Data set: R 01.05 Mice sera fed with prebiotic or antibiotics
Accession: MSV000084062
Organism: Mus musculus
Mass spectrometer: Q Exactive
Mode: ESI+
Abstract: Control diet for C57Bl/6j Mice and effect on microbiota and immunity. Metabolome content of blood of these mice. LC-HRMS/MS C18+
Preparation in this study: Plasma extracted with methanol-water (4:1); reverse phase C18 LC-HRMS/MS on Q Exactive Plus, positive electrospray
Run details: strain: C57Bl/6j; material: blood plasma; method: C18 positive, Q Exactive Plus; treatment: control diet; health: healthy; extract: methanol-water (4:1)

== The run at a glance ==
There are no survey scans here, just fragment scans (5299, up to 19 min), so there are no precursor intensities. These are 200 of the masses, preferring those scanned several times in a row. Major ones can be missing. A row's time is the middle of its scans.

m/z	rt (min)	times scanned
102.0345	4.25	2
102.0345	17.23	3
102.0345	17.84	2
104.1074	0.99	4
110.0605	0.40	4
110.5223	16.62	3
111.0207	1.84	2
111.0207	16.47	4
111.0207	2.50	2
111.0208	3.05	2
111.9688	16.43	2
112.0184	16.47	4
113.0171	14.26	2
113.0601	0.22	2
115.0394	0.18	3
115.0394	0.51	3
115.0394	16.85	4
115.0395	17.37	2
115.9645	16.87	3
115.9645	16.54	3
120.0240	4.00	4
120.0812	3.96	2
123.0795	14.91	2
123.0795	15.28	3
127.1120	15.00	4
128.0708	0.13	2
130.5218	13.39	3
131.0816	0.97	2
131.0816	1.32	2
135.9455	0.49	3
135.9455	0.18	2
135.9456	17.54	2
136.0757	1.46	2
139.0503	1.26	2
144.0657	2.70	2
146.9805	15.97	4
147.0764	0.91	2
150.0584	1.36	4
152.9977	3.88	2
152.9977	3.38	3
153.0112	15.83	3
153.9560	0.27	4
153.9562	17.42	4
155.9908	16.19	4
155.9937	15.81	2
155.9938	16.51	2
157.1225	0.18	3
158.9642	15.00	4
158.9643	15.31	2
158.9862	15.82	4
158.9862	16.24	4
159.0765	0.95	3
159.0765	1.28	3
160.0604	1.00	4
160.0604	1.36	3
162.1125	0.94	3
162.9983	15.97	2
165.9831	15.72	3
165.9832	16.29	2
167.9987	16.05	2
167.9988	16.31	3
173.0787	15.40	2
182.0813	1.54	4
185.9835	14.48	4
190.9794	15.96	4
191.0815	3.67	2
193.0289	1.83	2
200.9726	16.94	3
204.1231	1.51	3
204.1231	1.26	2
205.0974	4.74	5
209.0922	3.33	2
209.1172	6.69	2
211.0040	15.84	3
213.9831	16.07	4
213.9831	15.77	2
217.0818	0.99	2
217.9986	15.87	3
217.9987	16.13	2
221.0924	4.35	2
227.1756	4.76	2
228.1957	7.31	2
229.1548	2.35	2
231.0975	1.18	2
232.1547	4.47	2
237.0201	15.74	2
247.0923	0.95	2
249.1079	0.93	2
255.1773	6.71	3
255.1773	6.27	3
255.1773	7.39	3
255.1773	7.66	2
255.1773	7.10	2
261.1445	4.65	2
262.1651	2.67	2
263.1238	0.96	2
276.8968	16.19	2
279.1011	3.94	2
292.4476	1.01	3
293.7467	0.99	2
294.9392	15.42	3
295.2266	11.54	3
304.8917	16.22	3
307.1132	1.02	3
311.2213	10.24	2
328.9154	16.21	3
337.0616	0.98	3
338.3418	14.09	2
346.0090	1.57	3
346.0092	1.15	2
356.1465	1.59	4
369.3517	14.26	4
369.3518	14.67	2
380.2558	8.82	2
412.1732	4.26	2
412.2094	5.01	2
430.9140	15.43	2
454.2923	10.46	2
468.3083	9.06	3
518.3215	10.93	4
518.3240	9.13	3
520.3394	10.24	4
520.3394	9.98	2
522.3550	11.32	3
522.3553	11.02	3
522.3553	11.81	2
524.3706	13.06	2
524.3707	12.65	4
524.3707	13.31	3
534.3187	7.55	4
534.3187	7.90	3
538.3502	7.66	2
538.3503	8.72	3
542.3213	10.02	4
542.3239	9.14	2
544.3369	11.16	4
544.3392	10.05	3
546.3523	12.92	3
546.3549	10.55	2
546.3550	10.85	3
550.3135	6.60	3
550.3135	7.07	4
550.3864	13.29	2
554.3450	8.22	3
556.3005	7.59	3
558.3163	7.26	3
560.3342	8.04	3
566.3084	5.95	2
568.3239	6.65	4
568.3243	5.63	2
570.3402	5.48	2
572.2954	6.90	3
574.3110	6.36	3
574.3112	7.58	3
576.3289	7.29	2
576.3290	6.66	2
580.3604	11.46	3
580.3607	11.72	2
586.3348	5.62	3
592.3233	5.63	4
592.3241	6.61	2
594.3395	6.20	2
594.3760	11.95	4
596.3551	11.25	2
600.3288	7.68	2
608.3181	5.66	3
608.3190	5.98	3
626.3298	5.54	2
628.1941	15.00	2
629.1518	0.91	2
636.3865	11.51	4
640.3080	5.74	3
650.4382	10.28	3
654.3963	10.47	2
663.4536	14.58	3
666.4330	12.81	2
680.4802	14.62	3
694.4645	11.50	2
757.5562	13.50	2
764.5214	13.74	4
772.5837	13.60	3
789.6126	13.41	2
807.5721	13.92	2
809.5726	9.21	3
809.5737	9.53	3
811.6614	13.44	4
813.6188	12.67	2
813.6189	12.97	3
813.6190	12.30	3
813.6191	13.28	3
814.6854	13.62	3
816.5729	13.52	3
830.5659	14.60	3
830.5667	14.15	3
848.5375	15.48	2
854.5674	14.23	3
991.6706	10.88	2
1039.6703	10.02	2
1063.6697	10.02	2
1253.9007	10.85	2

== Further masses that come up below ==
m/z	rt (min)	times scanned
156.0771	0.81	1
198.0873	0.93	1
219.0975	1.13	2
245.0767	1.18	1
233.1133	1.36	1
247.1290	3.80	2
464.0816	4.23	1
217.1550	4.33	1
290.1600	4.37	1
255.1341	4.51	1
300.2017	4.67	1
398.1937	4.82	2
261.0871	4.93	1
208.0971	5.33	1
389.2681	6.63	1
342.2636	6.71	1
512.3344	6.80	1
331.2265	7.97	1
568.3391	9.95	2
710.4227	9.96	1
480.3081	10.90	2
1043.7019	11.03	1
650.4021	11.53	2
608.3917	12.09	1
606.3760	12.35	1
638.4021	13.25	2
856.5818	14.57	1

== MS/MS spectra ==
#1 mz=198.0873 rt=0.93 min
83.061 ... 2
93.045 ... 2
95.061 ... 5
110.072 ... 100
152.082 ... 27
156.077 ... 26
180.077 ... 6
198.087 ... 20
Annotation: Level 2: N-Acetylhistidine | C8H11N3O3 | [M+H]+ | C(Cc1cnc[nH]1)(NC(C)=O)C(=O)O. Class: Carboxylic acids and derivatives.
Peaks: 198.087 precursor; 180.077 C8H10N3O2+ (H2O lost); 156.077 C6H10N3O2+ (C2H2O lost); 152.082 C7H10N3O+ (CH2O2 lost); 110.072 C5H8N3+ histidine immonium; 95.061 C5H7N2+

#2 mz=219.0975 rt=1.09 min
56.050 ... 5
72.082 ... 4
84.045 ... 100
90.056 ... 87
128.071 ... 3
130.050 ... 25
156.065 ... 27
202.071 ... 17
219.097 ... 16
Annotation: Neutral formula C8H14N2O5 ([M+H]+); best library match Gamma-Glutamylalanine, SMILES CC(NC(=O)CCC(N)C(=O)O)C(=O)O. Belongs to Organic acids and derivatives / Carboxylic acids and derivatives.
Peaks: 219.097 precursor; 202.071 C8H12NO5+ (NH3 lost); 156.065 C7H10NO3+ (CH5NO2 lost); 130.050 C5H8NO3+ (C3H7NO2 lost); 128.071 C6H10NO2+ (C2H5NO3 lost); 90.056 C3H8NO2+; 84.045 C4H6NO+; 56.050 C3H6N+

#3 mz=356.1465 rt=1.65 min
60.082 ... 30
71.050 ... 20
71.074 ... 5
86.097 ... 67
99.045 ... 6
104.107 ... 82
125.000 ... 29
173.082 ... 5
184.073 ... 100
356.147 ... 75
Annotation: A weak lead: LPC 5:1;O, C13H26NO8P, [M+H]+. Estimated probability 0.90.
Peaks: 356.147 precursor; 184.073 C5H15NO4P+; 173.082 C8H13O4+; 125.000 C2H6O4P+; 104.107 C5H14NO+; 99.045 C5H7O2+; 86.097 C5H12N+; 71.050 C4H7O+; 60.082 C3H10N+

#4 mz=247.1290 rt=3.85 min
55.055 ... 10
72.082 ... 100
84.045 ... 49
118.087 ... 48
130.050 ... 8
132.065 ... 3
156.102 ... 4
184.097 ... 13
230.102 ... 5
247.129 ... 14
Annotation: [M+H]+ of C10H18N2O5, probably gamma-glutamylvaline, CC(C)C(NC(=O)CCC(N)C(=O)O)C(=O)O. Estimated probability 0.71. Likely class: Carboxylic acids and derivatives.
Candidates for C10H18N2O5 [M+H]+, with the chance of each: gamma-glutamylvaline, CC(C)C(NC(=O)CCC(N)C(=O)O)C(=O)O, p=71%; 2-amino-5-[[(1S)-1-carboxybutyl]amino]-5-oxopentanoic acid, CCCC(NC(=O)CCC(N)C(=O)O)C(=O)O, p=4%; other, p=25%
Peaks: 247.129 precursor; 230.102 C10H16NO5+ (NH3 lost); 184.097 C9H14NO3+ (CH5NO2 lost); 130.050 C5H8NO3+; 118.087 C5H12NO2+; 84.045 C4H6NO+; 72.082 C4H10N+ valine immonium; 55.055 C4H7+

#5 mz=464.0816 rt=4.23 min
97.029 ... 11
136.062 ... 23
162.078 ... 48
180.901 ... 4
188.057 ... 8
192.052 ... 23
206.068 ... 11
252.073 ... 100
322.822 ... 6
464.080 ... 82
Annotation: Putatively 2-[[9-[(2S,3S,4R,5R)-3,4-dihydroxy-5-(phosphonooxymethyl)oxolan-2-yl]purin-6-yl]amino]butanedioic acid (C14H18N5O11P, [M+H]+): C1(COP(=O)(O)O)OC(n2cnc3c(NC(CC(=O)O)C(=O)O)ncnc32)C(O)C1O.
Peaks: 464.080 precursor; 162.078 C7H8N5+; 97.029 C5H5O2+

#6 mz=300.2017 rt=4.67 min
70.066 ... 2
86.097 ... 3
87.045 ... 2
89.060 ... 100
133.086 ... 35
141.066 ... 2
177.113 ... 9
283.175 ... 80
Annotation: Best structure, with high confidence: Hexaethylene glycol, OCCOCCOCCOCCOCCOCCO (C12H26O7, [M+NH4]+). Estimated probability 0.93. Likely class: Organooxygen compounds.
Candidates for C12H26O7 [M+NH4]+, with the chance of each: Hexaethylene glycol, OCCOCCOCCOCCOCCOCCO, p=93%; other, p=7%
Peaks: 283.175 C12H27O7+ (NH3 lost); 133.086 C6H13O3+; 89.060 C4H9O2+

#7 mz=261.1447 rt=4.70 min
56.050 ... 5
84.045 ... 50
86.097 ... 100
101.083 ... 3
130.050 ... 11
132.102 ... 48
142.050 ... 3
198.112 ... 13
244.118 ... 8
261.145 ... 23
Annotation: C11H20N2O5, seen as [M+H]+. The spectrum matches gamma-Glutamylleucine, CC(C)CC(NC(=O)CCC(N)C(=O)O)C(=O)O (MSI level 2). A positional isomer or stereoisomer could give the same spectrum.
Peaks: 261.145 precursor; 142.050 C6H8NO3+; 132.102 C6H14NO2+; 130.050 C5H8NO3+; 86.097 C5H12N+; 84.045 C4H6NO+; 56.050 C3H6N+

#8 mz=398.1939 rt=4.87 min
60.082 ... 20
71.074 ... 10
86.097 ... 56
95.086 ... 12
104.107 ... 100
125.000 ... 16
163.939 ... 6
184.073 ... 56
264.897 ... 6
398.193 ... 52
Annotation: A weak lead: LPC 8:1;O, C16H32NO8P, [M+H]+. Estimated probability 0.56.
Peaks: 398.193 precursor; 184.073 C5H15NO4P+; 125.000 C2H6O4P+; 104.107 C5H14NO+; 95.086 C7H11+; 86.097 C5H12N+; 60.082 C3H10N+

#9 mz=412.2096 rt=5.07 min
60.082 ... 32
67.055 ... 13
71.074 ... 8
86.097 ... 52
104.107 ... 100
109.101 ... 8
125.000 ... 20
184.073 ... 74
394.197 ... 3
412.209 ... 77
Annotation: A weak lead: LPC 9:1;O, C17H34NO8P, [M+H]+. Estimated probability 0.76.
Peaks: 412.209 precursor; 184.073 C5H15NO4P+; 125.000 C2H6O4P+; 109.101 C8H13+; 104.107 C5H14NO+; 86.097 C5H12N+; 67.055 C5H7+; 60.082 C3H10N+

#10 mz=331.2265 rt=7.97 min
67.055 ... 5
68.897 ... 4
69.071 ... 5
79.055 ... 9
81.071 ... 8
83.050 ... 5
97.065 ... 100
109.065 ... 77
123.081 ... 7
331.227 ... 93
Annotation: Neutral formula C21H30O3 ([M+H]+); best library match 21-hydroxyprogesterone64-85-7, SMILES CC12CCC(=O)C=C1CCC1C2CCC2(C)C(C(=O)CO)CCC12. The isomer testosterone acetate (CC(=O)OC1CCC2C3CCC4=CC(=O)CCC4(C)C3CCC12C) fits about as well.
Peaks: 331.227 precursor; 123.081 C8H11O+; 109.065 C7H9O+; 97.065 C6H9O+; 83.050 C5H7O+; 81.071 C6H9+; 79.055 C6H7+; 69.071 C5H9+; 67.055 C5H7+

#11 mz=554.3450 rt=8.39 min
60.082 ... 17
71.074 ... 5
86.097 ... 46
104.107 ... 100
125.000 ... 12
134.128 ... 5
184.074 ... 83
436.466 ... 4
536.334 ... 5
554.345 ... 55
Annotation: A weak lead: PC 18:0;O, C26H52NO9P, [M+H]+. Estimated probability 0.93.
Peaks: 554.345 precursor; 184.074 C5H15NO4P+; 125.000 C2H6O4P+; 104.107 C5H14NO+; 86.097 C5H12N+; 60.082 C3H10N+

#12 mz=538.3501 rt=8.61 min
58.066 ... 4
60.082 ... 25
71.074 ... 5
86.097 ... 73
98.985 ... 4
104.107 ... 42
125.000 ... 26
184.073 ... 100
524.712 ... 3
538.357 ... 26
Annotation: Likely the lipid LPC 18:1;O (C26H52NO8P, [M+H]+). Estimated probability 0.89.
Peaks: 538.357 precursor; 184.073 C5H15NO4P+; 125.000 C2H6O4P+; 104.107 C5H14NO+; 86.097 C5H12N+; 60.082 C3H10N+

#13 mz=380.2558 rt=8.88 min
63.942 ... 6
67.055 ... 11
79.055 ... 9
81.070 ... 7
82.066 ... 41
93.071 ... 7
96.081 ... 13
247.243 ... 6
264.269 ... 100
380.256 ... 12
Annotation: C18H38NO5P, seen as [M+H]+: SPBP 18:1;O2. Class: sphingoid base phosphate.
Peaks: 380.256 precursor; 96.081 C6H10N+; 93.071 C7H9+; 82.066 C5H8N+; 81.070 C6H9+; 79.055 C6H7+; 67.055 C5H7+

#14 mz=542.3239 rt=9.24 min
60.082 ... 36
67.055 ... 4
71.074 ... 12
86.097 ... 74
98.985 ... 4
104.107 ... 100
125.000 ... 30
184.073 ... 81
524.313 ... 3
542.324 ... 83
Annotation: [M+H]+ of LPC 20:5, C28H48NO7P (rule-based lipid annotation). Double-bond position and branching are not determined.
Peaks: 542.324 precursor; 184.073 C5H15NO4P+; 125.000 C2H6O4P+; 104.107 C5H14NO+; 86.097 C5H12N+; 60.082 C3H10N+

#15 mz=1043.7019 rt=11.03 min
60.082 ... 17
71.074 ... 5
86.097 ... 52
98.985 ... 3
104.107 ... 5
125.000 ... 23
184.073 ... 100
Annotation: Likely the lipid LPC 18:1 (C26H52NO7P, [2M+H]+). This ion alone may not settle the call. Estimated probability 0.85.
Peaks: 184.073 C5H15NO4P+; 125.000 C2H6O4P+; 104.107 C5H14NO+; 86.097 C5H12N+; 60.082 C3H10N+

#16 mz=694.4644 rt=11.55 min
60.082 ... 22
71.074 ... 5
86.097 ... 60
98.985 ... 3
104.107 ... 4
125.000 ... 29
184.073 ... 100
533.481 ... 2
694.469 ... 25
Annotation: Lipid PC 27:1;O2 (C35H69NO10P, [M]+); chains and positions are not fixed. Estimated probability 0.94.
Peaks: 694.469 precursor; 184.073 C5H15NO4P+; 125.000 C2H6O4P+; 86.097 C5H12N+; 60.082 C3H10N+

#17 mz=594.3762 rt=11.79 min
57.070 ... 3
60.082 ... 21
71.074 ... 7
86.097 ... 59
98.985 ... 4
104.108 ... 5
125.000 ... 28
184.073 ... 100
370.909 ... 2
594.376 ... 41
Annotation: Likely the lipid PC 21:1;O (C29H57NO9P, [M]+). Estimated probability 0.85.
Peaks: 594.376 precursor; 184.073 C5H15NO4P+; 125.000 C2H6O4P+; 104.108 C5H14NO+; 98.985 H4O4P+; 86.097 C5H12N+; 60.082 C3H10N+

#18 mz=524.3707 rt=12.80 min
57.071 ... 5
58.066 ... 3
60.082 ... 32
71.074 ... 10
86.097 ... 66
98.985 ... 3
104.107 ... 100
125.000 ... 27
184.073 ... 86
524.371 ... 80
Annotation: LPC 18:0, C26H54NO7P, [M+H]+; lysophosphatidylcholine by its class-specific fragments. The spectrum gives chain length, not branching or attachment site.
Peaks: 524.371 precursor; 184.073 C5H15NO4P+; 125.000 C2H6O4P+; 104.107 C5H14NO+; 86.097 C5H12N+; 60.082 C3H10N+; 57.071 C4H9+

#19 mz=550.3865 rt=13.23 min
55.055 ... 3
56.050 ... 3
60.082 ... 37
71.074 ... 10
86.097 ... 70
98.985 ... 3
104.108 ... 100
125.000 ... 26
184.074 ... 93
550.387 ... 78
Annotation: Lipid: LPC 20:1 (C28H56NO7P, [M+H]+).
Peaks: 550.387 precursor; 184.074 C5H15NO4P+; 125.000 C2H6O4P+; 104.108 C5H14NO+; 86.097 C5H12N+; 60.082 C3H10N+

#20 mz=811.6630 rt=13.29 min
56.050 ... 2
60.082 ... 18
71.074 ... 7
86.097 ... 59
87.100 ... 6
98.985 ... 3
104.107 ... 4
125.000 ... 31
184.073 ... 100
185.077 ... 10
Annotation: Likely the lipid SM 42:3;O2 (C47H91N2O6P, [M+H]+). Estimated probability 0.78.
Peaks: 184.073 C5H15NO4P+; 125.000 C2H6O4P+; 86.097 C5H12N+; 60.082 C3H10N+

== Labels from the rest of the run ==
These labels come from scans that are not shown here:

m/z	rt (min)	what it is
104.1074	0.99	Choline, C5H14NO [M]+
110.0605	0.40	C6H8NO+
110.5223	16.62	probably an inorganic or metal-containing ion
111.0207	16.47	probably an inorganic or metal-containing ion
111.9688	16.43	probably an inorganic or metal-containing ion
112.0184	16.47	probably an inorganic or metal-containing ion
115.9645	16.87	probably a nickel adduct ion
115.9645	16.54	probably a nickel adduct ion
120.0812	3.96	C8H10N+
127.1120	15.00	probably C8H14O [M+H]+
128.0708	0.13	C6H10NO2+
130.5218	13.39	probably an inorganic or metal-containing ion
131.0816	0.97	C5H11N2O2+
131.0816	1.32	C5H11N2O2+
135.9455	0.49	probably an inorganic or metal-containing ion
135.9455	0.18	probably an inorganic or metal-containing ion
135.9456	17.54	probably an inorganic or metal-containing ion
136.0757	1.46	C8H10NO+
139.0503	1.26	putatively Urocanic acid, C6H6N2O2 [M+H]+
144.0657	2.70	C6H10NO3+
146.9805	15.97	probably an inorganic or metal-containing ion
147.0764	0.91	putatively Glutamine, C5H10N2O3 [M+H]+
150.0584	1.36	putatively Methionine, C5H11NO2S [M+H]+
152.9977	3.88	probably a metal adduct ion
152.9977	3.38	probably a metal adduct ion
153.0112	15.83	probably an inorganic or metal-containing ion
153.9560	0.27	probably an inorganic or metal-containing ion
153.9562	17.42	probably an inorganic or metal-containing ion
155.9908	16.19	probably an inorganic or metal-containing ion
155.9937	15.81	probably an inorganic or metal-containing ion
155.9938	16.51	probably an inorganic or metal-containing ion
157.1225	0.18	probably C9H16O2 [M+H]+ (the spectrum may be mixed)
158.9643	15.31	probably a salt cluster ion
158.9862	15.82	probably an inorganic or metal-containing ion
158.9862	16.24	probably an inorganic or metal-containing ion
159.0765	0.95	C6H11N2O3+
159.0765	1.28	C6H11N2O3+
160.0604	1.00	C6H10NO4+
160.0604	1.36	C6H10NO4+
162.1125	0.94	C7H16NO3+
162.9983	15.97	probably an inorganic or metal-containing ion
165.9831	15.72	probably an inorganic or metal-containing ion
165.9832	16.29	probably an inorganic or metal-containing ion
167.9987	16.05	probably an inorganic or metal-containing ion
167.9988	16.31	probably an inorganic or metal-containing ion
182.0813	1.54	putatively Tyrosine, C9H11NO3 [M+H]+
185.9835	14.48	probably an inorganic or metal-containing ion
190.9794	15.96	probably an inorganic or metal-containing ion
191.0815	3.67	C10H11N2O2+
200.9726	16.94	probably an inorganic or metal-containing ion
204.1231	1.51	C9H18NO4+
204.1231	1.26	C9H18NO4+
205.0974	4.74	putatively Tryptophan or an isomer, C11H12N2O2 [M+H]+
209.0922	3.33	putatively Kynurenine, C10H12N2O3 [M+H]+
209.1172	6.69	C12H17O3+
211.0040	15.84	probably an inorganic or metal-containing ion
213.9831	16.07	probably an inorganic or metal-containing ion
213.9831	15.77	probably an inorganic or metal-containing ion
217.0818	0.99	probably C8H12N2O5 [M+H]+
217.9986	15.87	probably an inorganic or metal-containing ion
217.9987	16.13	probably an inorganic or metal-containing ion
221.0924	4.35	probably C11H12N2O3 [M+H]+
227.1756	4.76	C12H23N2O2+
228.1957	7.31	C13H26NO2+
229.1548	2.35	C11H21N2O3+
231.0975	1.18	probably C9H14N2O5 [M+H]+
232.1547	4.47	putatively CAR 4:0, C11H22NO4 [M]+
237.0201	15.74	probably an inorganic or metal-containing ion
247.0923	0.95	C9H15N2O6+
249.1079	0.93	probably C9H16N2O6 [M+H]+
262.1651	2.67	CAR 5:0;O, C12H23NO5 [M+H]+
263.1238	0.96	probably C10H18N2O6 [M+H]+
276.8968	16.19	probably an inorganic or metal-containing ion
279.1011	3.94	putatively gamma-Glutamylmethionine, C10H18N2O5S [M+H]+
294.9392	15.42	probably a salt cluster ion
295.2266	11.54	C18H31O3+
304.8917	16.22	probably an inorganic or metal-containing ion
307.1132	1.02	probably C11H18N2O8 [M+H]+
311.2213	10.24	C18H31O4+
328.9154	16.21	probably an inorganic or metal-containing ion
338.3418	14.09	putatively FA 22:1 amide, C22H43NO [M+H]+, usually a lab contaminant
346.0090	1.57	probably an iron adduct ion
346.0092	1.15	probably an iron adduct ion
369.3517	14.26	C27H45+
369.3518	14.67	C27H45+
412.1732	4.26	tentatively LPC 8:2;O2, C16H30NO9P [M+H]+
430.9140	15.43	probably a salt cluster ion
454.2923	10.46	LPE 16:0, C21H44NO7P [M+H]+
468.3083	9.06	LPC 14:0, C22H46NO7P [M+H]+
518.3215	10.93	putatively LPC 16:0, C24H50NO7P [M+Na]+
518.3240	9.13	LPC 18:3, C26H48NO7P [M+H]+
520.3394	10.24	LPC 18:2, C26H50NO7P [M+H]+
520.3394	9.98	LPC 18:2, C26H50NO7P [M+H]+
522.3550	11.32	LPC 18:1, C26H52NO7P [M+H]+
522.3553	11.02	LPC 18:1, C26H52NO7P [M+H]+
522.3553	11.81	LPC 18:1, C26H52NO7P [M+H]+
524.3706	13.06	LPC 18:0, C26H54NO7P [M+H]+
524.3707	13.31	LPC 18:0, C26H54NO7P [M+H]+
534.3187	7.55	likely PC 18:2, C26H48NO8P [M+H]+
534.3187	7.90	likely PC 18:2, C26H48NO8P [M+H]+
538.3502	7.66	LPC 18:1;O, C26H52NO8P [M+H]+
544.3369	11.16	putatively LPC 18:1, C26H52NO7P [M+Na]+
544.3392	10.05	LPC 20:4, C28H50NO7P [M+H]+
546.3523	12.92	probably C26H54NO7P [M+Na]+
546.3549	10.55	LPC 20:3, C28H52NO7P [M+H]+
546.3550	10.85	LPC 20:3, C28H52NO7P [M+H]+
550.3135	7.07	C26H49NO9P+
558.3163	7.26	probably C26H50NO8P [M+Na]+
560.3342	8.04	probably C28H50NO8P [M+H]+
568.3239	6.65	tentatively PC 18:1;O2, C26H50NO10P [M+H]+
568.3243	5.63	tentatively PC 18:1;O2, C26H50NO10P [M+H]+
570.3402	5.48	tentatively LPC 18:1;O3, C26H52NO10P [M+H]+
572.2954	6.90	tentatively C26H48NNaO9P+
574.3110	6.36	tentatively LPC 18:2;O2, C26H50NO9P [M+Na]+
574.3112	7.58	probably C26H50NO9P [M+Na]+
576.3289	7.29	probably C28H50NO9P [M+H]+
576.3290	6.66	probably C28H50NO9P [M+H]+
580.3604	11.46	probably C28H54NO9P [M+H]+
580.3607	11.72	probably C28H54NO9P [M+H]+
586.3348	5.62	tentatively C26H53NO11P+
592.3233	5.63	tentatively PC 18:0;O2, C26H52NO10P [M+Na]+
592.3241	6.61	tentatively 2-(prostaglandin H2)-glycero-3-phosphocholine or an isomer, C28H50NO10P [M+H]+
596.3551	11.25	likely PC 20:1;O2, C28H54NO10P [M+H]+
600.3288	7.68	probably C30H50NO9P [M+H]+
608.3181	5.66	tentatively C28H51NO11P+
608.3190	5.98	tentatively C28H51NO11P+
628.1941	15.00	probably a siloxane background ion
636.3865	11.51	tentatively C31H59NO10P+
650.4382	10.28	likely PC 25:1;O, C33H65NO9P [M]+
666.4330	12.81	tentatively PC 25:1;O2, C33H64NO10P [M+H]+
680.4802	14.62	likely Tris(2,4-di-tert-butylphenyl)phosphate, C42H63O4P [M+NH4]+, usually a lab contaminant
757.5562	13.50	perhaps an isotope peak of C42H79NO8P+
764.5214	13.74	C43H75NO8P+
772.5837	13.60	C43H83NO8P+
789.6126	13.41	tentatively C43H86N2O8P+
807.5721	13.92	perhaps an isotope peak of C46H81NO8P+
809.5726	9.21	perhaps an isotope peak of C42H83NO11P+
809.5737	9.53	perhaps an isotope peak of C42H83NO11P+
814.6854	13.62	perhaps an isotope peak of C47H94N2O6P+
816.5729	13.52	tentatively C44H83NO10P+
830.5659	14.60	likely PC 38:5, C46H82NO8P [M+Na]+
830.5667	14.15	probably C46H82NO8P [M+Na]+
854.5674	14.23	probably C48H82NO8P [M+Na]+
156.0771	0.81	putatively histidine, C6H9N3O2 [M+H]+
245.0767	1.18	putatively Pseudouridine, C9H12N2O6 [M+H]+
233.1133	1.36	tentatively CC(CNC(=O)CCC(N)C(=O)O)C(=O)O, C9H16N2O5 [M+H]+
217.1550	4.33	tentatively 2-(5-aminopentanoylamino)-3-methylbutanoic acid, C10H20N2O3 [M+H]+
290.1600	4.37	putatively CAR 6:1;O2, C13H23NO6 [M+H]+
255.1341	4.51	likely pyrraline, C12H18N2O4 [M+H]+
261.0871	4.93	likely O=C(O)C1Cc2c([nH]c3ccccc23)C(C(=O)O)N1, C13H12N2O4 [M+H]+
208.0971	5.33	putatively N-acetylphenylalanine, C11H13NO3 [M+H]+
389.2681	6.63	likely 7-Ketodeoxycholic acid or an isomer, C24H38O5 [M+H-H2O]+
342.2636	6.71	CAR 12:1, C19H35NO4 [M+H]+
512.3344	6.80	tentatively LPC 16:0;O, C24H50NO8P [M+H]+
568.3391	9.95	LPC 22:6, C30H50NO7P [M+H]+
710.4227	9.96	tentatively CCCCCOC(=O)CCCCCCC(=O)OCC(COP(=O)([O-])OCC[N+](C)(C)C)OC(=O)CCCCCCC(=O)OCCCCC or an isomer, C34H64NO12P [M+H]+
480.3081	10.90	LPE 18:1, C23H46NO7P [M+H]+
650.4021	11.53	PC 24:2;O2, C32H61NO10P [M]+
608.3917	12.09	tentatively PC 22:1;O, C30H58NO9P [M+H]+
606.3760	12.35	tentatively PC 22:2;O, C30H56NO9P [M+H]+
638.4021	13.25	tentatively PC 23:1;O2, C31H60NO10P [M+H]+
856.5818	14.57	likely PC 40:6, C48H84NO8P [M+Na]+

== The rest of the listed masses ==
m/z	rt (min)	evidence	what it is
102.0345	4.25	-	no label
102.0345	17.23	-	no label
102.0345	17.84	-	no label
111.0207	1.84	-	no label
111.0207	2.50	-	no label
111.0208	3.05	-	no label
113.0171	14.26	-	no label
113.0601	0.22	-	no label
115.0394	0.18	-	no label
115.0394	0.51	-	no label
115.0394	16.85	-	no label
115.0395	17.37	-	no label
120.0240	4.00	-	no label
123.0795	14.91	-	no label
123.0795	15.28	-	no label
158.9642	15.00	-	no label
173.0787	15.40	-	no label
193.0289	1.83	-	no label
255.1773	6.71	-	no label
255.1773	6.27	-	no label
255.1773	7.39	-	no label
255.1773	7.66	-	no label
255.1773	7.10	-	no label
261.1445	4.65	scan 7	putatively gamma-Glutamylleucine or an isomer, C11H20N2O5 [M+H]+
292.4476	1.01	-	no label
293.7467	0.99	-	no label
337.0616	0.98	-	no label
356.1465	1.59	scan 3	tentatively LPC 5:1;O, C13H26NO8P [M+H]+
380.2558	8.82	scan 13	putatively SPBP 18:1;O2, C18H38NO5P [M+H]+
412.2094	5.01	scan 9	tentatively LPC 9:1;O, C17H34NO8P [M+H]+
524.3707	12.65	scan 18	LPC 18:0, C26H54NO7P [M+H]+
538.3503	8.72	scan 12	likely LPC 18:1;O, C26H52NO8P [M+H]+
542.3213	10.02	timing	probably [M+Na]+ of the molecule that gives 520.3394 (LPC 18:2)
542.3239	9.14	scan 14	LPC 20:5, C28H48NO7P [M+H]+
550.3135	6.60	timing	probably [M+H-H2O]+ of the molecule that gives 568.3239 (tentatively PC 18:1;O2)
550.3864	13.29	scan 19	LPC 20:1, C28H56NO7P [M+H]+
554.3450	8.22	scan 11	tentatively PC 18:0;O, C26H52NO9P [M+H]+
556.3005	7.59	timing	probably [M+Na]+ of the molecule that gives 534.3187 (likely PC 18:2)
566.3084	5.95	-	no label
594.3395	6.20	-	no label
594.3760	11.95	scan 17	likely PC 21:1;O, C29H57NO9P [M]+
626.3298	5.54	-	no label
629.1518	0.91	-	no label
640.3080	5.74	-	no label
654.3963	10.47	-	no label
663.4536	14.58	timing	probably [M+H]+ of the molecule that gives 680.4802 (likely Tris(2,4-di-tert-butylphenyl)phosphate), usually a lab contaminant
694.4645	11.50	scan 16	PC 27:1;O2, C35H69NO10P [M]+
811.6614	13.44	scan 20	likely SM 42:3;O2, C47H91N2O6P [M+H]+
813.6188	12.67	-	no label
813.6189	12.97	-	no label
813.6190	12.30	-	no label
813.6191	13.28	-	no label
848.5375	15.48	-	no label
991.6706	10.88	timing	probably [2M+H]+ of the molecule that gives 518.3215 (putatively LPC 16:0)
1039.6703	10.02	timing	probably [2M+H]+ of the molecule that gives 520.3394 (LPC 18:2)
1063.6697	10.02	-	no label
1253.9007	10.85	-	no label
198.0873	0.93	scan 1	putatively N-Acetylhistidine, C8H11N3O3 [M+H]+
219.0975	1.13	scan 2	putatively Gamma-Glutamylalanine, C8H14N2O5 [M+H]+
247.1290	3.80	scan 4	likely gamma-glutamylvaline, C10H18N2O5 [M+H]+
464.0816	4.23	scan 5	putatively 2-[[9-[(2S,3S,4R,5R)-3,4-dihydroxy-5-(phosphonooxymethyl)oxolan-2-yl]purin-6-yl]amino]butanedioic acid, C14H18N5O11P [M+H]+
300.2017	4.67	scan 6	Hexaethylene glycol, C12H26O7 [M+NH4]+, usually a lab contaminant
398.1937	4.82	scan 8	tentatively LPC 8:1;O, C16H32NO8P [M+H]+
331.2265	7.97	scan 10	putatively 21-hydroxyprogesterone64-85-7 or an isomer, C21H30O3 [M+H]+
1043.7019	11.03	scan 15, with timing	probably [2M+H]+ of the molecule that gives 522.3553 (LPC 18:1)

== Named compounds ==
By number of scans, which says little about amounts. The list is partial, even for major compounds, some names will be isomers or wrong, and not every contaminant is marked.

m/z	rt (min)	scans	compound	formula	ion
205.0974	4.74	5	putatively Tryptophan or an isomer	C11H12N2O2	[M+H]+
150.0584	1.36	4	putatively Methionine	C5H11NO2S	[M+H]+
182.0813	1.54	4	putatively Tyrosine	C9H11NO3	[M+H]+
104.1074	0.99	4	Choline	C5H14NO	[M]+
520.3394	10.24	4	LPC 18:2	C26H50NO7P	[M+H]+
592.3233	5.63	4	tentatively PC 18:0;O2	C26H52NO10P	[M+Na]+
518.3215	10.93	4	putatively LPC 16:0	C24H50NO7P	[M+Na]+
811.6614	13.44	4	likely SM 42:3;O2	C47H91N2O6P	[M+H]+
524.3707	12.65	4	LPC 18:0	C26H54NO7P	[M+H]+
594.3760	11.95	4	likely PC 21:1;O	C29H57NO9P	[M]+
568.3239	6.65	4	tentatively PC 18:1;O2	C26H50NO10P	[M+H]+
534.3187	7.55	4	likely PC 18:2	C26H48NO8P	[M+H]+
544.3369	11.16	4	putatively LPC 18:1	C26H52NO7P	[M+Na]+
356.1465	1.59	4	tentatively LPC 5:1;O	C13H26NO8P	[M+H]+
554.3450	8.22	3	tentatively PC 18:0;O	C26H52NO9P	[M+H]+
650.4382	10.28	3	likely PC 25:1;O	C33H65NO9P	[M]+
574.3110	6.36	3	tentatively LPC 18:2;O2	C26H50NO9P	[M+Na]+
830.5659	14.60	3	likely PC 38:5	C46H82NO8P	[M+Na]+
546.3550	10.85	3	LPC 20:3	C28H52NO7P	[M+H]+
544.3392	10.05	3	LPC 20:4	C28H50NO7P	[M+H]+
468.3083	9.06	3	LPC 14:0	C22H46NO7P	[M+H]+
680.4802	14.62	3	likely Tris(2,4-di-tert-butylphenyl)phosphate, usually a lab contaminant	C42H63O4P	[M+NH4]+
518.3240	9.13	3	LPC 18:3	C26H48NO7P	[M+H]+
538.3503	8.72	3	likely LPC 18:1;O	C26H52NO8P	[M+H]+
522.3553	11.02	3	LPC 18:1	C26H52NO7P	[M+H]+
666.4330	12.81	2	tentatively PC 25:1;O2	C33H64NO10P	[M+H]+
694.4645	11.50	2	PC 27:1;O2	C35H69NO10P	[M]+
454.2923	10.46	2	LPE 16:0	C21H44NO7P	[M+H]+
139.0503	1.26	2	putatively Urocanic acid	C6H6N2O2	[M+H]+
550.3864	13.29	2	LPC 20:1	C28H56NO7P	[M+H]+
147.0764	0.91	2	putatively Glutamine	C5H10N2O3	[M+H]+
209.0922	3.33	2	putatively Kynurenine	C10H12N2O3	[M+H]+
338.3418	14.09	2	putatively FA 22:1 amide, usually a lab contaminant	C22H43NO	[M+H]+
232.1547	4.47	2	putatively CAR 4:0	C11H22NO4	[M]+
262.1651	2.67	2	CAR 5:0;O	C12H23NO5	[M+H]+
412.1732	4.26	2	tentatively LPC 8:2;O2	C16H30NO9P	[M+H]+
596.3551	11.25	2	likely PC 20:1;O2	C28H54NO10P	[M+H]+
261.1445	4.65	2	putatively gamma-Glutamylleucine or an isomer	C11H20N2O5	[M+H]+
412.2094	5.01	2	tentatively LPC 9:1;O	C17H34NO8P	[M+H]+
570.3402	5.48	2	tentatively LPC 18:1;O3	C26H52NO10P	[M+H]+
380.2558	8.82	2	putatively SPBP 18:1;O2	C18H38NO5P	[M+H]+
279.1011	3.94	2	putatively gamma-Glutamylmethionine	C10H18N2O5S	[M+H]+
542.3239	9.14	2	LPC 20:5	C28H48NO7P	[M+H]+
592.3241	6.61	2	tentatively 2-(prostaglandin H2)-glycero-3-phosphocholine or an isomer	C28H50NO10P	[M+H]+
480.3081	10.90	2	LPE 18:1	C23H46NO7P	[M+H]+
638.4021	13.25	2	tentatively PC 23:1;O2	C31H60NO10P	[M+H]+
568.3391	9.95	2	LPC 22:6	C30H50NO7P	[M+H]+
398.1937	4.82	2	tentatively LPC 8:1;O	C16H32NO8P	[M+H]+
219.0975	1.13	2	putatively Gamma-Glutamylalanine	C8H14N2O5	[M+H]+
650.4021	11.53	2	PC 24:2;O2	C32H61NO10P	[M]+
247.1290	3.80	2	likely gamma-glutamylvaline	C10H18N2O5	[M+H]+
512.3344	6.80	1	tentatively LPC 16:0;O	C24H50NO8P	[M+H]+
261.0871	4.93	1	likely O=C(O)C1Cc2c([nH]c3ccccc23)C(C(=O)O)N1	C13H12N2O4	[M+H]+
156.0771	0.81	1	putatively histidine	C6H9N3O2	[M+H]+
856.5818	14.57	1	likely PC 40:6	C48H84NO8P	[M+Na]+
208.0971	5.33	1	putatively N-acetylphenylalanine	C11H13NO3	[M+H]+
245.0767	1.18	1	putatively Pseudouridine	C9H12N2O6	[M+H]+
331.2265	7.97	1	putatively 21-hydroxyprogesterone64-85-7 or an isomer	C21H30O3	[M+H]+
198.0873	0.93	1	putatively N-Acetylhistidine	C8H11N3O3	[M+H]+
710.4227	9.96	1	tentatively CCCCCOC(=O)CCCCCCC(=O)OCC(COP(=O)([O-])OCC[N+](C)(C)C)OC(=O)CCCCCCC(=O)OCCCCC or an isomer	C34H64NO12P	[M+H]+
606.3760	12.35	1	tentatively PC 22:2;O	C30H56NO9P	[M+H]+
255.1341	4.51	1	likely pyrraline	C12H18N2O4	[M+H]+
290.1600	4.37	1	putatively CAR 6:1;O2	C13H23NO6	[M+H]+
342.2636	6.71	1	CAR 12:1	C19H35NO4	[M+H]+
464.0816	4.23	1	putatively 2-[[9-[(2S,3S,4R,5R)-3,4-dihydroxy-5-(phosphonooxymethyl)oxolan-2-yl]purin-6-yl]amino]butanedioic acid	C14H18N5O11P	[M+H]+
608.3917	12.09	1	tentatively PC 22:1;O	C30H58NO9P	[M+H]+
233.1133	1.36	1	tentatively CC(CNC(=O)CCC(N)C(=O)O)C(=O)O	C9H16N2O5	[M+H]+
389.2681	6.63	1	likely 7-Ketodeoxycholic acid or an isomer	C24H38O5	[M+H-H2O]+
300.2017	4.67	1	Hexaethylene glycol, usually a lab contaminant	C12H26O7	[M+NH4]+
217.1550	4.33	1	tentatively 2-(5-aminopentanoylamino)-3-methylbutanoic acid	C10H20N2O3	[M+H]+